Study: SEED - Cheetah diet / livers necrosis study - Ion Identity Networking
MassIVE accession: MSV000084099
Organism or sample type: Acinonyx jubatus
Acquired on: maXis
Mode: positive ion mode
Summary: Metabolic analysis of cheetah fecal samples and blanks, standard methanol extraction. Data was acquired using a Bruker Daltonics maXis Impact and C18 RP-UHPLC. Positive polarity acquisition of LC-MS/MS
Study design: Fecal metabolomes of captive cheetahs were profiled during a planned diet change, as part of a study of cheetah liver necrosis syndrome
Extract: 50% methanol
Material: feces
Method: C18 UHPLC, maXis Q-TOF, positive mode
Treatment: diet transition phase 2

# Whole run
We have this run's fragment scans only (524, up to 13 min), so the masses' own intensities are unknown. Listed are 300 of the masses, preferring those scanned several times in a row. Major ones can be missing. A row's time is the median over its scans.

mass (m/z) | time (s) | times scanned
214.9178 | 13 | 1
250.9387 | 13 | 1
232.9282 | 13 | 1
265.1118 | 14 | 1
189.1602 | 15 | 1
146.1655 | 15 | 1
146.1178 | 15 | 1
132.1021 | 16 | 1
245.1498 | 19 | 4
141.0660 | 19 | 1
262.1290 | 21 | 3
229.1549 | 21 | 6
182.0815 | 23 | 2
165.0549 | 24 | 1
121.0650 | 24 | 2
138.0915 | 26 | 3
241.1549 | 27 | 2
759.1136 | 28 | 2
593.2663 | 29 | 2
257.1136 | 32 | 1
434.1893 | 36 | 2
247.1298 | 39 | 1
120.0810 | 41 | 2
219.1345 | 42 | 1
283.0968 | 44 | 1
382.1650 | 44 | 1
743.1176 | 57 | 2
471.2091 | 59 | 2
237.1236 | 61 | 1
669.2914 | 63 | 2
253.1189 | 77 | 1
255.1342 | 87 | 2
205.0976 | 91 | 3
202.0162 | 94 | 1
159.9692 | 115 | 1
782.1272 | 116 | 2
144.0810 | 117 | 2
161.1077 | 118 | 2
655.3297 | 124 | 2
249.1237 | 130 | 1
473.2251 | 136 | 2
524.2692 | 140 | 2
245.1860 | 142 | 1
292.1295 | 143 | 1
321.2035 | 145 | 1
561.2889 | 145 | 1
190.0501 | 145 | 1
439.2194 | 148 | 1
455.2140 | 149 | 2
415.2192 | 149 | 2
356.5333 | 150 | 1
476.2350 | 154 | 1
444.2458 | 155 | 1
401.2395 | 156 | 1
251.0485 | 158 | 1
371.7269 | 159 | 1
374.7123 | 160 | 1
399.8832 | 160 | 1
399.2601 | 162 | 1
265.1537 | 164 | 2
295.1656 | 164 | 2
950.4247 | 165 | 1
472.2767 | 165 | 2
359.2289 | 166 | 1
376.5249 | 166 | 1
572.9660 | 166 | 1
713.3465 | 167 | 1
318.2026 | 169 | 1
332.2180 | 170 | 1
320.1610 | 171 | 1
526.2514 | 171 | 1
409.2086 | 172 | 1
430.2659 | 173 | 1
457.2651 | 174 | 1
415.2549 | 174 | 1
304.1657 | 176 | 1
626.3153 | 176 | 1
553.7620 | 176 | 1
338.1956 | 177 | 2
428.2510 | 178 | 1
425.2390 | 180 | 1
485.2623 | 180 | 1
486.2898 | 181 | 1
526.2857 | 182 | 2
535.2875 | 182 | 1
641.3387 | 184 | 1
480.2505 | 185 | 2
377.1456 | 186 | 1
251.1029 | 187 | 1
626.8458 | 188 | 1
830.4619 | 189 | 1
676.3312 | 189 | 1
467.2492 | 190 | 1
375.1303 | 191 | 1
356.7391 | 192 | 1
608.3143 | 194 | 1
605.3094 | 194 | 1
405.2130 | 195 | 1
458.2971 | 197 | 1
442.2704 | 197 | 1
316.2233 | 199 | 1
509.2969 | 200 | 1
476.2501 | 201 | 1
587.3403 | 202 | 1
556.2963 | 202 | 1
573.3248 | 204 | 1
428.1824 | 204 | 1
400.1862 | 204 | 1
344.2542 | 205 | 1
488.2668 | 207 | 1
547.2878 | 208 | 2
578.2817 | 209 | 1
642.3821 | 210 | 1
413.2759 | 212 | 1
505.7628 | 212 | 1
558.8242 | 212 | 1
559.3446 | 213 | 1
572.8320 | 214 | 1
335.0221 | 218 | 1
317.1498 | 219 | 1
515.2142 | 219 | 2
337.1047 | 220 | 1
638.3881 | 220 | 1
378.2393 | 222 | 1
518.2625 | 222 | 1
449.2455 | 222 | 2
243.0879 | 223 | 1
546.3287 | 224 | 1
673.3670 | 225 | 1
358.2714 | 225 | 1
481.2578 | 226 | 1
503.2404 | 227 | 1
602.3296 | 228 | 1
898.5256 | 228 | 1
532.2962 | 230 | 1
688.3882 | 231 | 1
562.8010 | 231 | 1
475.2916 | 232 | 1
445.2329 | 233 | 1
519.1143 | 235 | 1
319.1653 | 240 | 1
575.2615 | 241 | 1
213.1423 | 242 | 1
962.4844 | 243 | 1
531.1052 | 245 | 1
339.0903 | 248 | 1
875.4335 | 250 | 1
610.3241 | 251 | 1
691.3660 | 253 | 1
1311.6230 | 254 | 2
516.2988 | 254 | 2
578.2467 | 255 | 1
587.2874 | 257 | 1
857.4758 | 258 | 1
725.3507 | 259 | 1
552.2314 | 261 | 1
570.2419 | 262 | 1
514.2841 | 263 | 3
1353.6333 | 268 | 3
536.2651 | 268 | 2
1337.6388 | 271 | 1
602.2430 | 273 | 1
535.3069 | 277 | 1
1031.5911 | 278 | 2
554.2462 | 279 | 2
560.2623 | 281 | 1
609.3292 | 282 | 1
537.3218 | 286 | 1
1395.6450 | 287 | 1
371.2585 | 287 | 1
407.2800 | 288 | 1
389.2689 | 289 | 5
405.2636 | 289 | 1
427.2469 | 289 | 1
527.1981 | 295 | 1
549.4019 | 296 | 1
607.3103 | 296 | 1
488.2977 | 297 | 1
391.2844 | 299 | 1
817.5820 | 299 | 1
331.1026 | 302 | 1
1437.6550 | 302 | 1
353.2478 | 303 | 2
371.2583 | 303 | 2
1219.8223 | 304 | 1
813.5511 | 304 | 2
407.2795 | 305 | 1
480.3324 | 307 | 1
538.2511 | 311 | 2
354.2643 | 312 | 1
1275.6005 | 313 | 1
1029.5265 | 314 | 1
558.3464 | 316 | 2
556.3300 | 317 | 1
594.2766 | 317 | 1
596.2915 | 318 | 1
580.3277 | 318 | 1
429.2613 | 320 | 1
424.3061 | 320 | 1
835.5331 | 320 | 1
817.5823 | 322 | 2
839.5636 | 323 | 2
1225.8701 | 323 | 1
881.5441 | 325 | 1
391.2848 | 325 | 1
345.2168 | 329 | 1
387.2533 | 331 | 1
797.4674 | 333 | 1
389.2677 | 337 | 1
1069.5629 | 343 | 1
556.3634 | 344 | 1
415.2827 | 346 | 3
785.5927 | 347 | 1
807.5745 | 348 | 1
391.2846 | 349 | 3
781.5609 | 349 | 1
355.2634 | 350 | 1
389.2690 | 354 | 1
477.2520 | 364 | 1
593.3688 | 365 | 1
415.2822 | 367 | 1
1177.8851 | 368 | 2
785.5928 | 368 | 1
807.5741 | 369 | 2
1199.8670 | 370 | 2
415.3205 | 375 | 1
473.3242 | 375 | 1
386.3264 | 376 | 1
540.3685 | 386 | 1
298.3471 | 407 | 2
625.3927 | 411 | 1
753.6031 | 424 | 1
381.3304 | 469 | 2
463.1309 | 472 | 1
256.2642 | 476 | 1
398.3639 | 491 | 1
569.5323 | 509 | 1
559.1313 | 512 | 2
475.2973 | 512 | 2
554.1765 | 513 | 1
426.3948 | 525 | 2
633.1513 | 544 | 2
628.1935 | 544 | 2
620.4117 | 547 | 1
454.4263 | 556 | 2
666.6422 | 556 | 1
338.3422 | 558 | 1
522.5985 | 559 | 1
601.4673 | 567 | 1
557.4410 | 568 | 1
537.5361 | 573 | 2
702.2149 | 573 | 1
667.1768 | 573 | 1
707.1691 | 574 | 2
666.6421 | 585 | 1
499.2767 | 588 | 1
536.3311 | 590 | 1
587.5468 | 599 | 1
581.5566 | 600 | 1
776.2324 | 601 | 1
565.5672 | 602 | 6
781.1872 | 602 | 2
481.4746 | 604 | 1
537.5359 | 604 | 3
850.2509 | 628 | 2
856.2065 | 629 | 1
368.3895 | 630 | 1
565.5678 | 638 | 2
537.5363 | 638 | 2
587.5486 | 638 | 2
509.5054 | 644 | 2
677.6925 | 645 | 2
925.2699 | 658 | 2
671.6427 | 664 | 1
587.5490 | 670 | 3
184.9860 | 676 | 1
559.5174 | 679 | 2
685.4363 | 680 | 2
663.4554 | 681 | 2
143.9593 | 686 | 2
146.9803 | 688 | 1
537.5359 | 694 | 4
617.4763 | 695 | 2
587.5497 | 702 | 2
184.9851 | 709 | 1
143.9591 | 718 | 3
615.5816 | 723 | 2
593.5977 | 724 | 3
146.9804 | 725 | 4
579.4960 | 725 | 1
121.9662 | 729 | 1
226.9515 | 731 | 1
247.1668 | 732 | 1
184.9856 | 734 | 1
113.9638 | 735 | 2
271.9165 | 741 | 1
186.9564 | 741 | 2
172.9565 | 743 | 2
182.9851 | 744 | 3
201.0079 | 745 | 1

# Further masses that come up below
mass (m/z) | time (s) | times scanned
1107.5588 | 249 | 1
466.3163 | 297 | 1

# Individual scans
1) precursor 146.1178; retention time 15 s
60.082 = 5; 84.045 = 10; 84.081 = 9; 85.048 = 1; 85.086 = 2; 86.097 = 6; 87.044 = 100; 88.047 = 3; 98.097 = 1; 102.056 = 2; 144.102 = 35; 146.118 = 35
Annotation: [M]+ of C7H16NO2; best candidate, uncertain: Acetylcholine, CC(=O)OCC[N+](C)(C)C. Confidence 0.57.
Peak assignments: 84.045 C4H6NO+ | 84.081 C5H10N+ | 86.097 C5H12N+ | 87.044 C4H7O2+ | 146.118 precursor
Chance of each structure for C7H16NO2 [M]+: Acetylcholine, CC(=O)OCC[N+](C)(C)C (0.57) | Deoxycarnitine, C[N+](C)(C)CCCC(=O)O (0.09) | other (0.34)

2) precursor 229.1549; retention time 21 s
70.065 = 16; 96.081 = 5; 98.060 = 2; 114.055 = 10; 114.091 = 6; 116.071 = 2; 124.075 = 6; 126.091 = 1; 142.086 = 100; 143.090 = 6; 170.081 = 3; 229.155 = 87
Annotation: [M]+ of C11H21N2O3; best candidate, uncertain: Tmap, CC(C(=O)N1CCCC1C(=O)[O-])[N+](C)(C)C. Confidence 0.69.
Peak assignments: 70.065 C4H8N+ | 96.081 C6H10N+ | 114.055 C5H8NO2+ | 114.091 C6H12NO+ | 124.075 C7H10NO+ | 142.086 C7H12NO2+ | 229.155 precursor
Chance of each structure: Tmap, CC(C(=O)N1CCCC1C(=O)[O-])[N+](C)(C)C as [M]+ (0.69) | C[N+](C)(C)CCC(=O)N1CCCC1C(=O)O as [M]+ (in silico) (0.03) | other (0.28)

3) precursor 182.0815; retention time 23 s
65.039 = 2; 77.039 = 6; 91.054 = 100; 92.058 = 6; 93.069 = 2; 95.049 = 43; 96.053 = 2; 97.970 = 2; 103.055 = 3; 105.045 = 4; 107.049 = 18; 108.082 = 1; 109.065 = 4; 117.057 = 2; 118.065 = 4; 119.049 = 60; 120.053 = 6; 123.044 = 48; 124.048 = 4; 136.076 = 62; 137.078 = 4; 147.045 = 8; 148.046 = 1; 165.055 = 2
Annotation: C9H11NO3, seen as [M+H]+. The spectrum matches Tyrosine, NC(Cc1ccc(O)cc1)C(=O)O (MSI level 2). (Organic acids and derivatives > Carboxylic acids and derivatives).
Peak assignments: 65.039 C5H5+ | 77.039 C6H5+ phenyl | 91.054 C7H7+ benzyl/tropylium | 95.049 C6H7O+ (*c1ccc(O)cc1) | 103.055 C8H7+ | 107.049 C7H7O+ hydroxybenzyl | 109.065 C7H9O+ (*Cc1ccc(O)cc1) | 118.065 C8H8N+ | 119.049 C8H7O+ | 123.044 C7H7O2+ | 136.076 C8H10NO+ tyrosine immonium | 147.045 C9H7O2+ | 165.055 C9H9O3+

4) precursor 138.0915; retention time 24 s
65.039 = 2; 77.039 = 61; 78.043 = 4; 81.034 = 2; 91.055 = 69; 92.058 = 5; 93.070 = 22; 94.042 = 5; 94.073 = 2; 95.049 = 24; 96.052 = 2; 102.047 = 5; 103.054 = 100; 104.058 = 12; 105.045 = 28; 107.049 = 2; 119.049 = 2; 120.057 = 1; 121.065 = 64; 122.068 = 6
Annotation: C8H11NO, seen as [M+H]+. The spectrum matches Tyramine, NCCc1ccc(O)cc1 (MSI level 2). The spectrum does not separate it from m-Tyramine (NCCc1cccc(O)c1).
Peak assignments: 77.039 C6H5+ | 91.055 C7H7+ | 93.070 C7H9+ | 95.049 C6H7O+ | 103.054 C8H7+ | 121.065 C8H9O+

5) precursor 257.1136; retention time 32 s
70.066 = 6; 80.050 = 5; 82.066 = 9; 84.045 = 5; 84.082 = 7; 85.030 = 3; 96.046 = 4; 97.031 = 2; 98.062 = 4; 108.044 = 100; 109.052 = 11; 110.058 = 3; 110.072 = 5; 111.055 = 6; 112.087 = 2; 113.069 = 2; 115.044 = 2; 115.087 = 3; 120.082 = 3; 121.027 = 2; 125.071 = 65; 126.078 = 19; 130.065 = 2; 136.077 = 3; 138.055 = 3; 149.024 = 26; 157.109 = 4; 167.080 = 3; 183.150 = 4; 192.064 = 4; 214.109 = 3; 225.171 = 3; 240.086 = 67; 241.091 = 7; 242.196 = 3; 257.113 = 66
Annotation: [M+H]+ of C11H16N2O5; best candidate, uncertain: 1-(beta-Ribofuranosyl)-1,4-dihydronicotinamide, NC(=O)C1=CN(C2OC(CO)C(O)C2O)C=CC1. Confidence 0.55.
Peak assignments: 70.066 C4H8N+ | 80.050 C5H6N+ | 82.066 C5H8N+ | 84.045 C4H6NO+ | 108.044 C6H6NO+ | 109.052 C6H7NO+• | 111.055 C5H7N2O+ | 125.071 C6H9N2O+ | 149.024 C8H5O3+ | 240.086 C11H14NO5+ | 257.113 precursor
Chance of each structure for C11H16N2O5 [M+H]+: 1-(beta-Ribofuranosyl)-1,4-dihydronicotinamide, NC(=O)C1=CN(C2OC(CO)C(O)C2O)C=CC1 (0.55) | NC(=O)C1=CN(C2(O)COC(CO)C2O)C=CC1 (0.03) | other (0.42)

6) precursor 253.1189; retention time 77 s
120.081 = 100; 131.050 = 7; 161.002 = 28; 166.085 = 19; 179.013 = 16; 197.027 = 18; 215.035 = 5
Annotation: [M+H]+ of C12H16N2O4; a weak lead is Ser-phe, NC(CO)C(=O)NC(Cc1ccccc1)C(=O)O or something close to it. Confidence 0.63. Class: Carboxylic acids and derivatives.
Peak assignments: 120.081 C8H10N+ | 131.050 C9H7O+

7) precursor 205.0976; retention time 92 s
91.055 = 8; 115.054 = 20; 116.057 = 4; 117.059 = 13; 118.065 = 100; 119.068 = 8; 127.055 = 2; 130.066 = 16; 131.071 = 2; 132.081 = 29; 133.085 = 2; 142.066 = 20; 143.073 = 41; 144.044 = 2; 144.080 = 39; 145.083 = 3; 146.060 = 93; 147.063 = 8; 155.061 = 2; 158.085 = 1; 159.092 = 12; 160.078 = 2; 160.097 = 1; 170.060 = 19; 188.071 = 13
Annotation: [M+H]+, C11H12N2O2, O=C(O)C(N)Cc1c[nH]c2ccccc12, Tryptophan [level 2]. Belongs to Organoheterocyclic compounds / Indoles and derivatives.
Peak assignments: 91.055 C7H7+ | 115.054 C9H7+ | 118.065 C8H8N+ (*c1c[nH]c2ccccc12) | 127.055 C10H7+ | 130.066 C9H8N+ indolylmethyl (quinolinium) | 132.081 C9H10N+ (*Cc1c[nH]c2ccccc12) | 142.066 C10H8N+ | 143.073 C10H9N+• | 144.080 C10H10N+ | 146.060 C9H8NO+ | 159.092 C10H11N2+ tryptophan immonium | 170.060 C11H8NO+ | 188.071 C11H10NO2+

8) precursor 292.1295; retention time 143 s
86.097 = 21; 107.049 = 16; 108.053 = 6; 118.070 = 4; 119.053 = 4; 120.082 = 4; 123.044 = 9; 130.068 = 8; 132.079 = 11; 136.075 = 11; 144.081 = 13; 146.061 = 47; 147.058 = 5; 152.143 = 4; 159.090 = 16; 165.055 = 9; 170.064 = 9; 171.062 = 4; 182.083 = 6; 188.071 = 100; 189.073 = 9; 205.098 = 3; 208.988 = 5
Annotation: [M+H]+ of C14H17N3O4; a weak lead is NC(CO)C(=O)NC(Cc1c[nH]c2ccccc12)C(=O)O or something close to it. Confidence 0.56. Class: Carboxylic acids and derivatives.
Peak assignments: 86.097 C5H12N+ | 107.049 C7H7O+ | 123.044 C7H7O2+ | 136.075 C8H10NO+ | 144.081 C10H10N+ | 146.061 C9H8NO+ | 165.055 C9H9O3+ | 188.071 C11H10NO2+

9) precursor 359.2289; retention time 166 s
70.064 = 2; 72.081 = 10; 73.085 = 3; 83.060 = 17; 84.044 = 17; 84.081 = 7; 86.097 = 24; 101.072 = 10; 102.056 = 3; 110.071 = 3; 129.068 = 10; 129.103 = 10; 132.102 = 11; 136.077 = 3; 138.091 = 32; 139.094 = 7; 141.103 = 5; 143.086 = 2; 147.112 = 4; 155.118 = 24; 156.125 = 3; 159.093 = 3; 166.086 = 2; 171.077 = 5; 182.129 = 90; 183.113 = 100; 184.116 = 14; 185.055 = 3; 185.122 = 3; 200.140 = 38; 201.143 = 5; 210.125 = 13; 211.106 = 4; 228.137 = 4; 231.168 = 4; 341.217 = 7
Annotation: [M+H]+ of C16H30N4O5; a weak lead is Gln-Val-Leu, CC(C)CC(NC(=O)C(NC(=O)C(N)CCC(N)=O)C(C)C)C(=O)O or something close to it. Confidence 0.52.
Peak assignments: 72.081 C4H10N+ | 83.060 C4H7N2+ | 84.044 C4H6NO+ | 84.081 C5H10N+ | 86.097 C5H12N+ | 101.072 C4H9N2O+ | 129.103 C6H13N2O+ | 132.102 C6H14NO2+ | 138.091 C8H12NO+ | 141.103 C7H13N2O+ | 155.118 C8H15N2O+ | 171.077 C7H11N2O3+ | 182.129 C9H16N3O+ | 183.113 C9H15N2O2+ | 200.140 C9H18N3O2+ | 210.125 C10H16N3O2+
Chance of each structure for C16H30N4O5 [M+H]+: Gln-Val-Leu, CC(C)CC(NC(=O)C(NC(=O)C(N)CCC(N)=O)C(C)C)C(=O)O (0.37) | Gln-Val-Ile, CCC(C)C(NC(=O)C(NC(=O)C(N)CCC(N)=O)C(C)C)C(=O)O (0.11) | other (0.52)

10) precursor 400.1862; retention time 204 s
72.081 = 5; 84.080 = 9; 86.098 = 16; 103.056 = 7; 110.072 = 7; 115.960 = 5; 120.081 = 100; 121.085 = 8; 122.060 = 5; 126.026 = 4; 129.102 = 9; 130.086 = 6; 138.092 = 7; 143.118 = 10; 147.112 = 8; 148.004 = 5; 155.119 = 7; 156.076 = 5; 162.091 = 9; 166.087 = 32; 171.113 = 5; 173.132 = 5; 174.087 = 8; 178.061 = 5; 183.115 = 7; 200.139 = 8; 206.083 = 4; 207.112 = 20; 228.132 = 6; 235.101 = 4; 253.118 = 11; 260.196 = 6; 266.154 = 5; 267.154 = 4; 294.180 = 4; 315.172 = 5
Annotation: Likely Phe-Ser-Phe, NC(Cc1ccccc1)C(=O)NC(CO)C(=O)NC(Cc1ccccc1)C(=O)O or a close isomer (C21H25N3O5, [M+H]+). Confidence 0.71. Class: Polypeptides.
Peak assignments: 72.081 C4H10N+ | 84.080 C5H10N+ | 110.072 C5H8N3+ | 120.081 C8H10N+ | 122.060 C7H8NO+ | 129.102 C6H13N2O+ | 130.086 C6H12NO2+ | 138.092 C8H12NO+ | 143.118 C7H15N2O+ | 155.119 C8H15N2O+ | 156.076 C6H10N3O2+ | 162.091 C10H12NO+ | 166.087 C9H12NO2+ | 171.113 C8H15N2O2+ | 173.132 C13H17+ | 174.087 C6H12N3O3+ | 178.061 C8H8N3O2+ | 200.139 C9H18N3O2+ | 207.112 C11H15N2O2+ | 253.118 C12H17N2O4+ | 266.154 C18H20NO+ | 315.172 C18H23N2O3+

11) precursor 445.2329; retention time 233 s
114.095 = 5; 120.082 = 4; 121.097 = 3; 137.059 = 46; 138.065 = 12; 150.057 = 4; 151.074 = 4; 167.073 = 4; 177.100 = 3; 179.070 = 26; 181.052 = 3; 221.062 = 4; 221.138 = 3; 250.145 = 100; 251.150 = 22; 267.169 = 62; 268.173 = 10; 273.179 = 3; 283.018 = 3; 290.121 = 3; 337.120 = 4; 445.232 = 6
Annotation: [M+H]+ of C24H32N2O6; best candidate, uncertain: JBIR-94, COc1cc(CCC(=O)NCCCCNC(=O)CCc2ccc(O)c(OC)c2)ccc1O. Confidence 0.66. Class: Phenols.
Peak assignments: 137.059 C8H9O2+ | 179.070 C10H11O3+ | 250.145 C14H20NO3+ | 445.232 precursor
Chance of each structure for C24H32N2O6 [M+H]+: JBIR-94, COc1cc(CCC(=O)NCCCCNC(=O)CCc2ccc(O)c(OC)c2)ccc1O (0.66) | other (0.34)

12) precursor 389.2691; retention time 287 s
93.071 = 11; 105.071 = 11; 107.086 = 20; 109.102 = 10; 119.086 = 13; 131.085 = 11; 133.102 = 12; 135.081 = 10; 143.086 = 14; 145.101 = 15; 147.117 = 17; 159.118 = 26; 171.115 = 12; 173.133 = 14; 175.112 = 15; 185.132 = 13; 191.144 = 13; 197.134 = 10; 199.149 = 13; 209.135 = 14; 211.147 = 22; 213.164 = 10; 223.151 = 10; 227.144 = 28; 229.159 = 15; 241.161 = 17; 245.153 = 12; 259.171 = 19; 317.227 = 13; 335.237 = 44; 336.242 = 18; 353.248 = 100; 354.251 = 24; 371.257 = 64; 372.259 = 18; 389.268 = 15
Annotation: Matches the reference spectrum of 3alpha,6beta,7beta,12alpha-Tetrahydroxy-5beta-cholan-24-oic Acid. Formula C24H40O6, ion [M+H-2H2O]+, structure CC(CCC(=O)O)C1CCC2C3C(O)C(O)C4CC(O)CCC4(C)C3CC(O)C12C. (Lipids and lipid-like molecules / Steroids and steroid derivatives).
Peak assignments: 105.071 C8H9+ | 107.086 C8H11+ | 119.086 C9H11+ | 131.085 C10H11+ | 133.102 C10H13+ | 143.086 C11H11+ | 145.101 C11H13+ | 147.117 C11H15+ | 159.118 C12H15+ | 173.133 C13H17+ | 175.112 C12H15O+ | 185.132 C14H17+ | 199.149 C15H19+ | 213.164 C16H21+ | 227.144 C16H19O+ | 229.159 C16H21O+ | 245.153 C16H21O2+ | 317.227 C24H29+ | 335.237 C24H31O+ | 353.248 C24H33O2+ | 371.257 C24H35O3+ | 389.268 precursor

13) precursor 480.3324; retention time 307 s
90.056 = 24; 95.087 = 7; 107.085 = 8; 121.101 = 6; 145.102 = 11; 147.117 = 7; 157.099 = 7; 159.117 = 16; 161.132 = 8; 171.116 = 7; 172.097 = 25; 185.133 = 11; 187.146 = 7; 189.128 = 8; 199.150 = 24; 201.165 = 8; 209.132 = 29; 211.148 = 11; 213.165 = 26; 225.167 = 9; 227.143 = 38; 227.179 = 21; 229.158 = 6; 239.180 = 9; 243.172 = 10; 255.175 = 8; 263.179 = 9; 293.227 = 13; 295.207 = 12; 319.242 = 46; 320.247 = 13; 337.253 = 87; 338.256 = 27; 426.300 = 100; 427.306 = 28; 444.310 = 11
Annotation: Neutral formula C27H45NO6 ([M+H]+); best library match Ala-CA, SMILES C1(O)CC2CC(O)CCC2(C)C2CC(O)C3(C)C(C(C)CCC(=O)NC(C)C(=O)O)CCC3C12.
Peak assignments: 90.056 C3H8NO2+ | 107.085 C8H11+ | 145.102 C11H13+ | 147.117 C11H15+ | 159.117 C12H15+ | 161.132 C12H17+ | 172.097 C8H14NO3+ (*C(C)CCC(=O)NC(C)C(=O)O) | 185.133 C14H17+ | 209.132 C16H17+ | 211.148 C16H19+ | 213.165 C16H21+ | 227.143 C16H19O+ | 227.179 C17H23+ | 229.158 C16H21O+ | 239.180 C18H23+ | 255.175 C18H23O+ | 319.242 C24H31+ | 337.253 C24H33O+ | 426.300 C27H40NO3+ | 444.310 C27H42NO4+

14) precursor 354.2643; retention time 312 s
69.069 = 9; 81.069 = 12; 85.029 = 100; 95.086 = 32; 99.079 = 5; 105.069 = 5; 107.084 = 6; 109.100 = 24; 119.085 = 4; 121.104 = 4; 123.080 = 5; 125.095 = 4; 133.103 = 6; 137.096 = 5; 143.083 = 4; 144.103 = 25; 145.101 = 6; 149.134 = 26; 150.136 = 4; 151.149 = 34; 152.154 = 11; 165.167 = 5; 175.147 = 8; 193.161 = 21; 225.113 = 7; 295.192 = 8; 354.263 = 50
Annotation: Lipid: CAR 13:2 (C20H35NO4, [M+H]+).
Peak assignments: 69.069 C5H9+ | 81.069 C6H9+ | 85.029 C4H5O2+ | 95.086 C7H11+ | 105.069 C8H9+ | 123.080 C8H11O+ | 137.096 C9H13O+ | 144.103 C7H14NO2+ | 145.101 C11H13+ | 149.134 C11H17+ | 151.149 C11H19+ | 225.113 C12H17O4+ | 354.263 precursor

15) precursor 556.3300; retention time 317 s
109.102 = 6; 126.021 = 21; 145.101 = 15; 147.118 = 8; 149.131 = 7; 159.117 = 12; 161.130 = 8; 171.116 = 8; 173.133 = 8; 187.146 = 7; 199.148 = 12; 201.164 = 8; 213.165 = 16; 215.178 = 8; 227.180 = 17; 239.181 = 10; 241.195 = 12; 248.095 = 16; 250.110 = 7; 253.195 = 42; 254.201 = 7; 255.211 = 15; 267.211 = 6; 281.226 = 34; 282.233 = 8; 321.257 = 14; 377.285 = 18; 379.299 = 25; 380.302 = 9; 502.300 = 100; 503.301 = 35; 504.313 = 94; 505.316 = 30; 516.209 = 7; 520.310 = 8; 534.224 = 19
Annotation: [M+H-H2O]+ of C29H51NO8S; a weak lead is CC(CCC(O)C(C)C(=O)NCCS(=O)(=O)O)C1CCC2C3C(O)CC4CC(O)CCC4(C)C3CC(O)C12C or something close to it. Confidence 0.68. Class: Steroids and steroid derivatives.
Peak assignments: 109.102 C8H13+ | 126.021 C2H8NO3S+ | 145.101 C11H13+ | 147.118 C11H15+ | 159.117 C12H15+ | 173.133 C13H17+ | 199.148 C15H19+ | 201.164 C15H21+ | 227.180 C17H23+ | 241.195 C18H25+ | 248.095 C10H18NO4S+ | 250.110 C10H20NO4S+ | 253.195 C19H25+ | 255.211 C19H27+ | 267.211 C20H27+ | 377.285 C27H37O+ | 379.299 C27H39O+ | 502.300 C29H44NO4S+ | 520.310 C29H46NO5S+

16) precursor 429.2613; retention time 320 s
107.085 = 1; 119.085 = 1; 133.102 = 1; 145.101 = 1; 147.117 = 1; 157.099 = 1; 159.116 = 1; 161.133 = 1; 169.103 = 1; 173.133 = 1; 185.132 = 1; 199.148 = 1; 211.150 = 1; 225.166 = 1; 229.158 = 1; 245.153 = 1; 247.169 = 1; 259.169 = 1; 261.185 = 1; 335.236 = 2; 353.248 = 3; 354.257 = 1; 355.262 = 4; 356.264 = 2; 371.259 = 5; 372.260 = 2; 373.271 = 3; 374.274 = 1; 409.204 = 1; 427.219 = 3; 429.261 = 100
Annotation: [M+Na]+ of C24H38O5; a weak lead is 3-Dehydrocholic acid, CC(CCC(=O)O)C1CCC2C3C(O)CC4CC(=O)CCC4(C)C3CC(O)C12C or something close to it. Confidence 0.64.
Peak assignments: 119.085 C9H11+ | 133.102 C10H13+ | 145.101 C11H13+ | 147.117 C11H15+ | 159.116 C12H15+ | 161.133 C12H17+ | 173.133 C13H17+ | 185.132 C14H17+ | 199.148 C15H19+ | 229.158 C16H21O+ | 245.153 C16H21O2+ | 247.169 C16H23O2+ | 259.169 C17H23O2+ | 261.185 C17H25O2+ | 335.236 C24H31O+ | 353.248 C24H33O2+ | 371.259 C24H35O3+ | 373.271 C22H38NaO3+ | 429.261 precursor
Chance of each structure for C24H38O5 [M+Na]+: 3-Dehydrocholic acid, CC(CCC(=O)O)C1CCC2C3C(O)CC4CC(=O)CCC4(C)C3CC(O)C12C (0.39) | CC(CCC(=O)O)C1CCC2C3CCC4CC(O)CC(=O)C4(C)C3CC(O)C12C (0.04) | CC(CCC(=O)O)C1CC(O)C2=C3CCC4CC(O)CCC4(C)C3CC(O)C21C (0.03) | other (0.54)

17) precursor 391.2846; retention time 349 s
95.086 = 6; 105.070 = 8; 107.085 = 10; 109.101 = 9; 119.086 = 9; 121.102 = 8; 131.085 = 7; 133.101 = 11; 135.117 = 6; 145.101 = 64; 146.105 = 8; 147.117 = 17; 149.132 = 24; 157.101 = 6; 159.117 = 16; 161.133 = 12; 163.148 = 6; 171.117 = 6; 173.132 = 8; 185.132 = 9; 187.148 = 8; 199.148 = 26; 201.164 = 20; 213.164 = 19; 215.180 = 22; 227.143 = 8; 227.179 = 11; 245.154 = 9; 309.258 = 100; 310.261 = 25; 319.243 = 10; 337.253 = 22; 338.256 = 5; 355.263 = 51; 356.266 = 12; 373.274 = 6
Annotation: 12-Ketolithocholic acid, C24H38O4, [M+H]+, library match (level 2). SMILES CC(CCC(=O)O)C1CCC2C3CCC4CC(O)CCC4(C)C3CC(=O)C12C.
Peak assignments: 95.086 C7H11+ | 105.070 C8H9+ | 107.085 C8H11+ | 109.101 C8H13+ | 119.086 C9H11+ | 121.102 C9H13+ | 131.085 C10H11+ | 133.101 C10H13+ | 135.117 C10H15+ | 145.101 C11H13+ | 147.117 C11H15+ | 149.132 C11H17+ | 157.101 C12H13+ | 159.117 C12H15+ | 161.133 C12H17+ | 163.148 C12H19+ | 171.117 C13H15+ | 173.132 C13H17+ | 185.132 C14H17+ | 187.148 C14H19+ | 199.148 C15H19+ | 201.164 C15H21+ | 213.164 C16H21+ | 215.180 C16H23+ | 227.179 C17H23+ | 245.154 C16H21O2+ | 309.258 C23H33+ | 319.243 C24H31+ | 337.253 C24H33O+ | 355.263 C24H35O2+ | 373.274 C24H37O3+

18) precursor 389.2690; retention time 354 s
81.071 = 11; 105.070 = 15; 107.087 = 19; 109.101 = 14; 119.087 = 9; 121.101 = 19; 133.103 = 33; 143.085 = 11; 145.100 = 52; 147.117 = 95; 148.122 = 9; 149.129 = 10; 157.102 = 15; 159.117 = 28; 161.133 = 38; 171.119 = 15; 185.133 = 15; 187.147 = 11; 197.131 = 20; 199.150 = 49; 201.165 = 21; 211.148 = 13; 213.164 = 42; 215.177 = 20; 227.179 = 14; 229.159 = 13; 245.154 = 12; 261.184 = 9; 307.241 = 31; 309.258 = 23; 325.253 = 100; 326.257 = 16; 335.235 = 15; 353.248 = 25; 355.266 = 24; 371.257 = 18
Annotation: [M+H]+ of C24H36O4; best candidate, uncertain: 3,12-Diketocholanic acid, CC(CCC(=O)O)C1CCC2C3CCC4CC(=O)CCC4(C)C3CC(=O)C12C. Confidence 0.67. Class: Steroids and steroid derivatives.
Peak assignments: 105.070 C8H9+ | 109.101 C8H13+ | 121.101 C9H13+ | 143.085 C11H11+ | 147.117 C11H15+ | 157.102 C12H13+ | 159.117 C12H15+ | 161.133 C12H17+ | 185.133 C14H17+ | 201.165 C15H21+ | 211.148 C16H19+ | 213.164 C16H21+ | 227.179 C17H23+ | 229.159 C16H21O+ | 245.154 C16H21O2+ | 309.258 C23H33+ | 325.253 C23H33O+ | 353.248 C24H33O2+ | 371.257 C24H35O3+
Chance of each structure for C24H36O4 [M+H]+: 3,12-Diketocholanic acid, CC(CCC(=O)O)C1CCC2C3CCC4CC(=O)CCC4(C)C3CC(=O)C12C (0.67) | 7,12-Dioxo-5beta-cholan-24-oic acid, CC(CCC(=O)O)C1CCC2C3C(=O)CC4CCCCC4(C)C3CC(=O)C12C (0.03) | other (0.30)

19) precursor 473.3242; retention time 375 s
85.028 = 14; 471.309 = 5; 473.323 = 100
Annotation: Likely trihydroxycholestanoic acid, CC(CCCC(C)C1CCC2C3C(O)CC4CC(O)CCC4(C)C3CC(O)C12C)C(=O)O or a close isomer (C27H46O5, [M+Na]+). Confidence 0.75. Class: Steroids and steroid derivatives. This scan alone may not settle the call.
Peak assignments: 85.028 C4H5O2+ | 473.323 precursor
Chance of each structure for C27H46O5 [M+Na]+: trihydroxycholestanoic acid, CC(CCCC(C)C1CCC2C3C(O)CC4CC(O)CCC4(C)C3CC(O)C12C)C(=O)O (0.13) | CCC1C(O)C2C(CC(O)C3(C)C(C(C)CC(C)C(=O)O)CCC23)C2(C)CCC(O)CC12 (0.04) | other (0.83)

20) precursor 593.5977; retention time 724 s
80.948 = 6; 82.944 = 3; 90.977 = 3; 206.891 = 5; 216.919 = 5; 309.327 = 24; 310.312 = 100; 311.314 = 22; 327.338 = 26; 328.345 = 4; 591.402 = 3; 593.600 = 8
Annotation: Likely CCCCCCCCCCCCCCCCCC(=O)NCCNC(=O)CCCCCCCCCCCCCCCCC or a close isomer (C38H76N2O2, [M+H]+). Confidence 0.75. Class: Fatty Acyls.
Peak assignments: 309.327 C20H41N2+ | 310.312 C20H40NO+ | 327.338 C20H43N2O+ | 593.600 precursor

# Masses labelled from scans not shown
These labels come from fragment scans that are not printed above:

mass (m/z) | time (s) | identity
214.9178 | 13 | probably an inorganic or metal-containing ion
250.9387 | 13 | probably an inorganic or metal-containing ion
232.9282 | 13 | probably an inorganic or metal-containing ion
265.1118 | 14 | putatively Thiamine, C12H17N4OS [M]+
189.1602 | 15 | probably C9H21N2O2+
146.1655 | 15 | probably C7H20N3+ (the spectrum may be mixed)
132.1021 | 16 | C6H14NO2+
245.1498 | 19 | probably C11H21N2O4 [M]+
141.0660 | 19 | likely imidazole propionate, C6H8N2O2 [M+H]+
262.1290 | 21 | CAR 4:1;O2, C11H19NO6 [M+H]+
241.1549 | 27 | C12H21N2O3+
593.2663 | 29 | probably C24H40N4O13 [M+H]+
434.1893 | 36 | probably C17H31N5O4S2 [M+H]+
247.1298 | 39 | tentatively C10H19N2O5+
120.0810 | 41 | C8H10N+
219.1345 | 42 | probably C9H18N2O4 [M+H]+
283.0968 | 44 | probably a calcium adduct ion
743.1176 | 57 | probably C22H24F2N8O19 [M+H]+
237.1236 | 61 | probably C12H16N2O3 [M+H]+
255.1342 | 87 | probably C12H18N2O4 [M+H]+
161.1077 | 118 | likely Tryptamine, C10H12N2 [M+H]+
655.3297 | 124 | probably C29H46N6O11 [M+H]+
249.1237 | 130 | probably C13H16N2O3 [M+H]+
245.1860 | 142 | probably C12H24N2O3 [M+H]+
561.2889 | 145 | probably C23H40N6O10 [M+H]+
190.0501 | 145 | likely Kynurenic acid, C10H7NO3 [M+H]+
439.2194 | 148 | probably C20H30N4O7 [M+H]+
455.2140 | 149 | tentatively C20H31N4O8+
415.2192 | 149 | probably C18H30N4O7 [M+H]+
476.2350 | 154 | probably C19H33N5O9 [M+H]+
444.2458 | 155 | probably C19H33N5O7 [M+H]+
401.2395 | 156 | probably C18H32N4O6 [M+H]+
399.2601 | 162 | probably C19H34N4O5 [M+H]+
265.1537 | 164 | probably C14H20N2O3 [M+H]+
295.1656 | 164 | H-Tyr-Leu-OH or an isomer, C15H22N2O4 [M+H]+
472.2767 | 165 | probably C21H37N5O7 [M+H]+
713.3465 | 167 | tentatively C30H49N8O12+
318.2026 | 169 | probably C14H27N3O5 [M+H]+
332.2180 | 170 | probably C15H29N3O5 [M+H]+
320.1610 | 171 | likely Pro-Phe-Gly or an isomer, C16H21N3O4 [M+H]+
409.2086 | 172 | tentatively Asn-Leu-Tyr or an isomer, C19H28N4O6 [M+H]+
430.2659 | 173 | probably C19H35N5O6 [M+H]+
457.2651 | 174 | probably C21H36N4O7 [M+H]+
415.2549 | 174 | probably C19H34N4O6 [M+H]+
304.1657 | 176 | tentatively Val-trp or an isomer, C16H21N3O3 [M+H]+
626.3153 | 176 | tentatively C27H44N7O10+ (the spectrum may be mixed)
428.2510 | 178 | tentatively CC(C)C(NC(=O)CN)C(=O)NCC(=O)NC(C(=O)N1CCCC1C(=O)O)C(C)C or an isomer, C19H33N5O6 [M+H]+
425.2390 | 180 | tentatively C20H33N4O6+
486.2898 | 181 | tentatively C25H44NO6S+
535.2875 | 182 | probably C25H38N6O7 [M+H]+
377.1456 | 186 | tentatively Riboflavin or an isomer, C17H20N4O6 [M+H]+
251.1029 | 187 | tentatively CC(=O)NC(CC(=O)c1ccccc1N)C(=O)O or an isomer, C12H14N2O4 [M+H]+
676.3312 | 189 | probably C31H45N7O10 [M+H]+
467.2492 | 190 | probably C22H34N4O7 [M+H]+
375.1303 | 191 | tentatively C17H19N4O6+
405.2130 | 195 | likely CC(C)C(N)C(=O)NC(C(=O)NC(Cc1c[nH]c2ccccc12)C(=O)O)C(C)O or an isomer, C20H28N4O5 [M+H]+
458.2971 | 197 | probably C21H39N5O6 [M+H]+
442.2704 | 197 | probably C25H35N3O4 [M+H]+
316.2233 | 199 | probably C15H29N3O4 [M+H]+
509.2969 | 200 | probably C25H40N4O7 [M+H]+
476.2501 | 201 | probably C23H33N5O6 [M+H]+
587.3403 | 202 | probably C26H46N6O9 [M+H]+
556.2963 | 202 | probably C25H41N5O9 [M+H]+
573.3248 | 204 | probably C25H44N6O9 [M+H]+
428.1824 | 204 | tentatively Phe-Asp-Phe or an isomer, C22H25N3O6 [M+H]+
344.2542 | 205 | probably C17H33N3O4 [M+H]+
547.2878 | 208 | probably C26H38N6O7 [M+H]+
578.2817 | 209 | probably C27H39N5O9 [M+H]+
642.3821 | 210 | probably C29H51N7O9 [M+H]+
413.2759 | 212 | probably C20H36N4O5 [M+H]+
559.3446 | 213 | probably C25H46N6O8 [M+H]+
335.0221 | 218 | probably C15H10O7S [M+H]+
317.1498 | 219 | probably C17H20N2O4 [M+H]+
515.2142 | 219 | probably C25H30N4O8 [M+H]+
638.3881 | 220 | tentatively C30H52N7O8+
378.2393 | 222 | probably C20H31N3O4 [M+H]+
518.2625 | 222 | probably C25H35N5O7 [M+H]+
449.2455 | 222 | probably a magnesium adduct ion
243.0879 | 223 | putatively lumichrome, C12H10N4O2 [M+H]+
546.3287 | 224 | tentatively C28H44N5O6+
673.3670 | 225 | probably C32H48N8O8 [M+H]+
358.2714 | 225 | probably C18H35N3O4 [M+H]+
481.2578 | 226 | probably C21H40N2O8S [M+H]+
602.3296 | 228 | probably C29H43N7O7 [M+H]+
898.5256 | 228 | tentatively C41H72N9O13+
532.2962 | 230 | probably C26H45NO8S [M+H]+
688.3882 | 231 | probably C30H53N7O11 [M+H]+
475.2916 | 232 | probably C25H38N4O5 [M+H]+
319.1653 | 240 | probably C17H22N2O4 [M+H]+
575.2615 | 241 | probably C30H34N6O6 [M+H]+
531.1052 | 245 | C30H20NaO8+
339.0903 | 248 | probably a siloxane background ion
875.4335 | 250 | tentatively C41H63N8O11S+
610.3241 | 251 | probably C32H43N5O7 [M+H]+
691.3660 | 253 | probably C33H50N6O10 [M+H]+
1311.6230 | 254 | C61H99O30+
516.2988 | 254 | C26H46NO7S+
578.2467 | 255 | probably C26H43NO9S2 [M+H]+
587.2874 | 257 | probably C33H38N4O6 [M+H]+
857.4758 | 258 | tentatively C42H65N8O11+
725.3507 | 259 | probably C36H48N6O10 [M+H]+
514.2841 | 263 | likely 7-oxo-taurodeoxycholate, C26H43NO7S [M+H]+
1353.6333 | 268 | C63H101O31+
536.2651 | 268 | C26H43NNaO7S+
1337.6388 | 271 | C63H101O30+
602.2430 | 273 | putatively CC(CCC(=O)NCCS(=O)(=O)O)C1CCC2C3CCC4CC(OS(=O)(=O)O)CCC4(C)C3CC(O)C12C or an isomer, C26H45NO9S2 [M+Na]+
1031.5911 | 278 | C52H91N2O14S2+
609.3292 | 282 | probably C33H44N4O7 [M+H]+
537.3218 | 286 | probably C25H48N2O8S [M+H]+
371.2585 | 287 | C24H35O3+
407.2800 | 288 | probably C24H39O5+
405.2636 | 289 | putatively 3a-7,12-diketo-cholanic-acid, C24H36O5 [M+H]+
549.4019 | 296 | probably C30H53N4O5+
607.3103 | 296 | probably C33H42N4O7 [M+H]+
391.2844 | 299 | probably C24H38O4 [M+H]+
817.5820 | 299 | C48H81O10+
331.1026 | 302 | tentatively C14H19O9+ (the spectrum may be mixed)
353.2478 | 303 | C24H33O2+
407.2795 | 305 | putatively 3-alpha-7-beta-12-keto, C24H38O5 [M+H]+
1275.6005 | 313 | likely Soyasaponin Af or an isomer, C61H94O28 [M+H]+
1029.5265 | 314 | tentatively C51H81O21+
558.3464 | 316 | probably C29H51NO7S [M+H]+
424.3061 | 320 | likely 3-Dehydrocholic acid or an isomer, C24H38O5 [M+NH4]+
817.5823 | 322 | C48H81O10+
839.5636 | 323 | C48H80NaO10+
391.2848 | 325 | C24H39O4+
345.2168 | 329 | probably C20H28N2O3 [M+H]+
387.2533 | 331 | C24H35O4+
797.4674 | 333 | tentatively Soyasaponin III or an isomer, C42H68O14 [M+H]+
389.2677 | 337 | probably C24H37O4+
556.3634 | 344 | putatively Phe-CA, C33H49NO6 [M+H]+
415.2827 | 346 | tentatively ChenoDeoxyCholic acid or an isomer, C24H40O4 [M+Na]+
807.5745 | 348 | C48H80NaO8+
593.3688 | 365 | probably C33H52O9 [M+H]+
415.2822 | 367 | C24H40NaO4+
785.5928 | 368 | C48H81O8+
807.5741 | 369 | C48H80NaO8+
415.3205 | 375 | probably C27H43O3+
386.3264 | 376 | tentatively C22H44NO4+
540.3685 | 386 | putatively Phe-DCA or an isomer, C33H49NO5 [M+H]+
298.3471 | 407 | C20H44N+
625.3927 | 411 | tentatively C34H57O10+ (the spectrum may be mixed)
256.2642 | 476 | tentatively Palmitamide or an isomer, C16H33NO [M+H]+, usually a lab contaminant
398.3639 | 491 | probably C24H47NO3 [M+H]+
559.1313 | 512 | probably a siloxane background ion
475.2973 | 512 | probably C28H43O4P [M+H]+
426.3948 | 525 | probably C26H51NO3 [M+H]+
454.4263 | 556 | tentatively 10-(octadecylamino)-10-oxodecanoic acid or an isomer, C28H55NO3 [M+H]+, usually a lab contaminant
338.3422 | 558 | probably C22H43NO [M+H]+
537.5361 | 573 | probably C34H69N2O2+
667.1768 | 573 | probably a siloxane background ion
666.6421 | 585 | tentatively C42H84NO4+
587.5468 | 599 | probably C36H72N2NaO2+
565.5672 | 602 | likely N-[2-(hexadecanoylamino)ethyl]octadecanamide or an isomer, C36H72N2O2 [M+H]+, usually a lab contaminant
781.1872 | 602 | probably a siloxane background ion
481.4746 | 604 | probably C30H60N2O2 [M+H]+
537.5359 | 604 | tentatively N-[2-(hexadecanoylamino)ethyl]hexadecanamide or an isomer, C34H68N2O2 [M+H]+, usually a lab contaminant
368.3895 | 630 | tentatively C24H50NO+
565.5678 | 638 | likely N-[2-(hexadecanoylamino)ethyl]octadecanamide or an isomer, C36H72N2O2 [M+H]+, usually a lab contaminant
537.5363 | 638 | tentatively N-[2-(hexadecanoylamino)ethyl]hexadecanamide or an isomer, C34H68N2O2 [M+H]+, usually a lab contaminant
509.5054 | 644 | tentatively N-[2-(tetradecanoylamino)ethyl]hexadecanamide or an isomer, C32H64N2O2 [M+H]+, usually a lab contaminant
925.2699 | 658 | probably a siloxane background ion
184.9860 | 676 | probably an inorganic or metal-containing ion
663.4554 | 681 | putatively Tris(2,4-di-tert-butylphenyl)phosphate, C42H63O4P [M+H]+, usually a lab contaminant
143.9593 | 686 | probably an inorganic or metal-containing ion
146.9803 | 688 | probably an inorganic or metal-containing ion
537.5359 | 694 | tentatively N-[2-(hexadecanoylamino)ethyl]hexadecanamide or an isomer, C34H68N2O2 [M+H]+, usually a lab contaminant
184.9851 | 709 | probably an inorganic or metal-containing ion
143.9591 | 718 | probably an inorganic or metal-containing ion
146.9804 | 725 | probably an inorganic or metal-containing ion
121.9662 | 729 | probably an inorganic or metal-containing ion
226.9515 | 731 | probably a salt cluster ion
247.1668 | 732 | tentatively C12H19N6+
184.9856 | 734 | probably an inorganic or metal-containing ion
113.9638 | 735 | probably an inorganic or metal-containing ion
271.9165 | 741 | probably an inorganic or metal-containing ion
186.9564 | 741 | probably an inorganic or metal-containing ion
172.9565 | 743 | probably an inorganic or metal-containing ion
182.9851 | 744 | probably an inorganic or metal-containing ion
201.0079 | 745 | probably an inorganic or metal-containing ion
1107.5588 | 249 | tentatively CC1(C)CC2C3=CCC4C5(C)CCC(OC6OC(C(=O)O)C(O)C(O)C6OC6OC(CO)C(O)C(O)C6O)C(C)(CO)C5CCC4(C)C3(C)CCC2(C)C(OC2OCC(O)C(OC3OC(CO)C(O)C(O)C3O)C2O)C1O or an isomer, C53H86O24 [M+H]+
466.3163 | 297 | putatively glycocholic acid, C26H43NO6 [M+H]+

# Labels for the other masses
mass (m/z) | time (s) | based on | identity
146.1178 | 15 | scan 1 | tentatively Acetylcholine, C7H16NO2 [M]+
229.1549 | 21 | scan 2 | tentatively Tmap, C11H21N2O3 [M]+
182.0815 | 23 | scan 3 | putatively Tyrosine, C9H11NO3 [M+H]+
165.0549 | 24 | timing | probably [M+H-NH3]+ of the molecule that gives 182.0815 (putatively Tyrosine)
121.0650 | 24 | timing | probably [M+H-NH3]+ of the molecule that gives 138.0915 (putatively Tyramine or an isomer)
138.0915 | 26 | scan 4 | putatively Tyramine or an isomer, C8H11NO [M+H]+
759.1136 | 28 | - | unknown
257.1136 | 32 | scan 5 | tentatively 1-(beta-Ribofuranosyl)-1,4-dihydronicotinamide, C11H16N2O5 [M+H]+
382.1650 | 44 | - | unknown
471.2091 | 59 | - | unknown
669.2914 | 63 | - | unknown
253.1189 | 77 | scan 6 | tentatively Ser-phe or an isomer, C12H16N2O4 [M+H]+
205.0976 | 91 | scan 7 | putatively Tryptophan, C11H12N2O2 [M+H]+
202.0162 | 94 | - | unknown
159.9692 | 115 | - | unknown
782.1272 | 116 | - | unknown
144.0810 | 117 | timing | probably [M+H-NH3]+ of the molecule that gives 161.1077 (likely Tryptamine)
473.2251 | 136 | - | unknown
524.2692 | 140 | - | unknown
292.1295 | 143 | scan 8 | tentatively NC(CO)C(=O)NC(Cc1c[nH]c2ccccc12)C(=O)O or an isomer, C14H17N3O4 [M+H]+
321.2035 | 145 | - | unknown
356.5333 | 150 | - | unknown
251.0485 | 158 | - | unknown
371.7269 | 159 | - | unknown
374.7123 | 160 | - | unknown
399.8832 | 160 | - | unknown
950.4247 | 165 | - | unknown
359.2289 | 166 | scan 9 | tentatively Gln-Val-Leu or an isomer, C16H30N4O5 [M+H]+
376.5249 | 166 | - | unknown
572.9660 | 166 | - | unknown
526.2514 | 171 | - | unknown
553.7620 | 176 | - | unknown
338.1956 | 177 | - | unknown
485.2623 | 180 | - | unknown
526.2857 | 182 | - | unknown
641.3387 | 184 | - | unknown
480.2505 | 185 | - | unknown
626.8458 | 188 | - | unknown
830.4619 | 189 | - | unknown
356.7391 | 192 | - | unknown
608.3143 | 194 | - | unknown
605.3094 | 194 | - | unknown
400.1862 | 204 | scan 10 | likely Phe-Ser-Phe or an isomer, C21H25N3O5 [M+H]+
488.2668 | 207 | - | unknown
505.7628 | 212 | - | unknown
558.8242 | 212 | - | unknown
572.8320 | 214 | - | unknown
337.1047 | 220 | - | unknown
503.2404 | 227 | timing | probably [M+Na]+ of the molecule that gives 481.2578 (C21H40N2O8S)
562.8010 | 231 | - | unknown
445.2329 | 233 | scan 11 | tentatively JBIR-94, C24H32N2O6 [M+H]+
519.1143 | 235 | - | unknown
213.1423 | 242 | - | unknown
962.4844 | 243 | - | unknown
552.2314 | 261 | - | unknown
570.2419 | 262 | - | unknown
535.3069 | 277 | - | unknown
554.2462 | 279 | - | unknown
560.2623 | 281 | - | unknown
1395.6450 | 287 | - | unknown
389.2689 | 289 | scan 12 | putatively 3alpha,6beta,7beta,12alpha-Tetrahydroxy-5beta-cholan-24-oic Acid, C24H40O6 [M+H-2H2O]+
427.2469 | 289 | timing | probably [M+Na]+ of the molecule that gives 405.2636 (putatively 3a-7,12-diketo-cholanic-acid)
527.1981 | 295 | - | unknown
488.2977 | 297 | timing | probably [M+Na]+ of the molecule that gives 466.3163 (putatively glycocholic acid)
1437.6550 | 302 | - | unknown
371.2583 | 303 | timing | probably [M+H-2H2O]+ of the molecule that gives 407.2795 (putatively 3-alpha-7-beta-12-keto)
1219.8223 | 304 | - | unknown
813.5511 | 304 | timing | probably [2M+H]+ of the molecule that gives 407.2795 (putatively 3-alpha-7-beta-12-keto)
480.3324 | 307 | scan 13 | putatively Ala-CA, C27H45NO6 [M+H]+
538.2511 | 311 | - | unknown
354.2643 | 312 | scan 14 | CAR 13:2, C20H35NO4 [M+H]+
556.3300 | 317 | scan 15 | tentatively CC(CCC(O)C(C)C(=O)NCCS(=O)(=O)O)C1CCC2C3C(O)CC4CC(O)CCC4(C)C3CC(O)C12C or an isomer, C29H51NO8S [M+H-H2O]+
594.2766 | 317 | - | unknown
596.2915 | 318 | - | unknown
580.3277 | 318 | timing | probably [M+Na]+ of the molecule that gives 558.3464 (C29H51NO7S)
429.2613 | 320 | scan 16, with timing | probably [M+Na]+ of the molecule that gives 424.3061 (likely 3-Dehydrocholic acid or an isomer)
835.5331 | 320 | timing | probably [2M+Na]+ of the molecule that gives 424.3061 (likely 3-Dehydrocholic acid or an isomer)
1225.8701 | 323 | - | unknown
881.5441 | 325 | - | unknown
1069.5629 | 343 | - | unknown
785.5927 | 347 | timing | probably [2M+H]+ of the molecule that gives 415.2827 (tentatively ChenoDeoxyCholic acid or an isomer)
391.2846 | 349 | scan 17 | putatively 12-Ketolithocholic acid, C24H38O4 [M+H]+
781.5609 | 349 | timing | probably [2M+H]+ of the molecule that gives 391.2846 (putatively 12-Ketolithocholic acid)
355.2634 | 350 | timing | probably [M+H-2H2O]+ of the molecule that gives 391.2846 (putatively 12-Ketolithocholic acid)
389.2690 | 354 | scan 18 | tentatively 3,12-Diketocholanic acid, C24H36O4 [M+H]+
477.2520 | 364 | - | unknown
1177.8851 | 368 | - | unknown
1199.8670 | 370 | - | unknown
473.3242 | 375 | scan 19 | likely trihydroxycholestanoic acid or an isomer, C27H46O5 [M+Na]+
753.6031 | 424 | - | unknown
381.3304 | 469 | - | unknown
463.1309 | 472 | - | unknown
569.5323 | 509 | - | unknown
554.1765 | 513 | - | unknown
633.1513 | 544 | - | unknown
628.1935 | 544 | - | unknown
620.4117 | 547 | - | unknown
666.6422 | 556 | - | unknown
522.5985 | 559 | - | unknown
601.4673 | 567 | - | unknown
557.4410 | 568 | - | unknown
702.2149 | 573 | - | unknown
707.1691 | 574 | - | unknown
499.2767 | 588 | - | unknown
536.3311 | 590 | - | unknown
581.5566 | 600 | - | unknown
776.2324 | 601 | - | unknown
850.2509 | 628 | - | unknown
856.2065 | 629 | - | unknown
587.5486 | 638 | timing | probably [M+Na]+ of the molecule that gives 565.5678 (likely N-[2-(hexadecanoylamino)ethyl]octadecanamide or an isomer), usually a lab contaminant
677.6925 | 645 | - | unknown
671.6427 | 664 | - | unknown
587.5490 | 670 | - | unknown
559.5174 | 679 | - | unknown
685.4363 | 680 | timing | probably [M+Na]+ of the molecule that gives 663.4554 (putatively Tris(2,4-di-tert-butylphenyl)phosphate), usually a lab contaminant
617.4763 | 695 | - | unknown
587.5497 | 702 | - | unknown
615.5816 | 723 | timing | probably [M+Na]+ of the molecule that gives 593.5977 (C38H76N2O2), usually a lab contaminant
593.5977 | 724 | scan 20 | likely CCCCCCCCCCCCCCCCCC(=O)NCCNC(=O)CCCCCCCCCCCCCCCCC or an isomer, C38H76N2O2 [M+H]+, usually a lab contaminant
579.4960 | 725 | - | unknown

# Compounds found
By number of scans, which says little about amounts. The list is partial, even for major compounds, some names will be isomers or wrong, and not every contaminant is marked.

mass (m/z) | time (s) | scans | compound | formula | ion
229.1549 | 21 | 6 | tentatively Tmap | C11H21N2O3 | [M]+
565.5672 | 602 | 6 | likely N-[2-(hexadecanoylamino)ethyl]octadecanamide or an isomer, usually a lab contaminant | C36H72N2O2 | [M+H]+
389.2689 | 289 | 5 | putatively 3alpha,6beta,7beta,12alpha-Tetrahydroxy-5beta-cholan-24-oic Acid | C24H40O6 | [M+H-2H2O]+
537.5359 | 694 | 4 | tentatively N-[2-(hexadecanoylamino)ethyl]hexadecanamide or an isomer, usually a lab contaminant | C34H68N2O2 | [M+H]+
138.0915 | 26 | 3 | putatively Tyramine or an isomer | C8H11NO | [M+H]+
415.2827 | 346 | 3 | tentatively ChenoDeoxyCholic acid or an isomer | C24H40O4 | [M+Na]+
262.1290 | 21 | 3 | CAR 4:1;O2 | C11H19NO6 | [M+H]+
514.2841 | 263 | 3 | likely 7-oxo-taurodeoxycholate | C26H43NO7S | [M+H]+
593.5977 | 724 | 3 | likely CCCCCCCCCCCCCCCCCC(=O)NCCNC(=O)CCCCCCCCCCCCCCCCC or an isomer, usually a lab contaminant | C38H76N2O2 | [M+H]+
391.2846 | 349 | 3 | putatively 12-Ketolithocholic acid | C24H38O4 | [M+H]+
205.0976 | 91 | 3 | putatively Tryptophan | C11H12N2O2 | [M+H]+
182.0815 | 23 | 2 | putatively Tyrosine | C9H11NO3 | [M+H]+
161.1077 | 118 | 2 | likely Tryptamine | C10H12N2 | [M+H]+
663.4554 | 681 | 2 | putatively Tris(2,4-di-tert-butylphenyl)phosphate, usually a lab contaminant | C42H63O4P | [M+H]+
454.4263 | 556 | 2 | tentatively 10-(octadecylamino)-10-oxodecanoic acid or an isomer, usually a lab contaminant | C28H55NO3 | [M+H]+
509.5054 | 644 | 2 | tentatively N-[2-(tetradecanoylamino)ethyl]hexadecanamide or an isomer, usually a lab contaminant | C32H64N2O2 | [M+H]+
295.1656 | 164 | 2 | H-Tyr-Leu-OH or an isomer | C15H22N2O4 | [M+H]+
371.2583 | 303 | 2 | putatively 3-alpha-7-beta-12-keto | C24H38O5 | probably [M+H-2H2O]+
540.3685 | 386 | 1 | putatively Phe-DCA or an isomer | C33H49NO5 | [M+H]+
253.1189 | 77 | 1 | tentatively Ser-phe or an isomer | C12H16N2O4 | [M+H]+
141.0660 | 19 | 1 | likely imidazole propionate | C6H8N2O2 | [M+H]+
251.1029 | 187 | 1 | tentatively CC(=O)NC(CC(=O)c1ccccc1N)C(=O)O or an isomer | C12H14N2O4 | [M+H]+
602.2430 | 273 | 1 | putatively CC(CCC(=O)NCCS(=O)(=O)O)C1CCC2C3CCC4CC(OS(=O)(=O)O)CCC4(C)C3CC(O)C12C or an isomer | C26H45NO9S2 | [M+Na]+
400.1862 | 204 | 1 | likely Phe-Ser-Phe or an isomer | C21H25N3O5 | [M+H]+
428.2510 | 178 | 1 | tentatively CC(C)C(NC(=O)CN)C(=O)NCC(=O)NC(C(=O)N1CCCC1C(=O)O)C(C)C or an isomer | C19H33N5O6 | [M+H]+
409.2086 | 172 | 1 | tentatively Asn-Leu-Tyr or an isomer | C19H28N4O6 | [M+H]+
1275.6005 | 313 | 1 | likely Soyasaponin Af or an isomer | C61H94O28 | [M+H]+
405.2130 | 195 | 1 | likely CC(C)C(N)C(=O)NC(C(=O)NC(Cc1c[nH]c2ccccc12)C(=O)O)C(C)O or an isomer | C20H28N4O5 | [M+H]+
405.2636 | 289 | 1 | putatively 3a-7,12-diketo-cholanic-acid | C24H36O5 | [M+H]+
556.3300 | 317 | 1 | tentatively CC(CCC(O)C(C)C(=O)NCCS(=O)(=O)O)C1CCC2C3C(O)CC4CC(O)CCC4(C)C3CC(O)C12C or an isomer | C29H51NO8S | [M+H-H2O]+
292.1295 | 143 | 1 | tentatively NC(CO)C(=O)NC(Cc1c[nH]c2ccccc12)C(=O)O or an isomer | C14H17N3O4 | [M+H]+
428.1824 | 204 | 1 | tentatively Phe-Asp-Phe or an isomer | C22H25N3O6 | [M+H]+
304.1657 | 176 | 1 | tentatively Val-trp or an isomer | C16H21N3O3 | [M+H]+
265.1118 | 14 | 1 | putatively Thiamine | C12H17N4OS | [M]+
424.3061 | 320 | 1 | likely 3-Dehydrocholic acid or an isomer | C24H38O5 | [M+NH4]+
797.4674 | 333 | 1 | tentatively Soyasaponin III or an isomer | C42H68O14 | [M+H]+
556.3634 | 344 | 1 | putatively Phe-CA | C33H49NO6 | [M+H]+
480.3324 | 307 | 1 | putatively Ala-CA | C27H45NO6 | [M+H]+
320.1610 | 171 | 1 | likely Pro-Phe-Gly or an isomer | C16H21N3O4 | [M+H]+
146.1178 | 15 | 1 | tentatively Acetylcholine | C7H16NO2 | [M]+
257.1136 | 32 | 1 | tentatively 1-(beta-Ribofuranosyl)-1,4-dihydronicotinamide | C11H16N2O5 | [M+H]+
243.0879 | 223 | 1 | putatively lumichrome | C12H10N4O2 | [M+H]+
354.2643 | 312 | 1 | CAR 13:2 | C20H35NO4 | [M+H]+
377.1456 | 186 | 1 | tentatively Riboflavin or an isomer | C17H20N4O6 | [M+H]+
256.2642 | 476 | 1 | tentatively Palmitamide or an isomer, usually a lab contaminant | C16H33NO | [M+H]+
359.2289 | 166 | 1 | tentatively Gln-Val-Leu or an isomer | C16H30N4O5 | [M+H]+
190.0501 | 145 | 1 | likely Kynurenic acid | C10H7NO3 | [M+H]+
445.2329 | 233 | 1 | tentatively JBIR-94 | C24H32N2O6 | [M+H]+
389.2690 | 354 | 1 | tentatively 3,12-Diketocholanic acid | C24H36O4 | [M+H]+
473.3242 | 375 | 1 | likely trihydroxycholestanoic acid or an isomer | C27H46O5 | [M+Na]+
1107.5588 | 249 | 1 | tentatively CC1(C)CC2C3=CCC4C5(C)CCC(OC6OC(C(=O)O)C(O)C(O)C6OC6OC(CO)C(O)C(O)C6O)C(C)(CO)C5CCC4(C)C3(C)CCC2(C)C(OC2OCC(O)C(OC3OC(CO)C(O)C(O)C3O)C2O)C1O or an isomer | C53H86O24 | [M+H]+
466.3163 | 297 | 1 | putatively glycocholic acid | C26H43NO6 | [M+H]+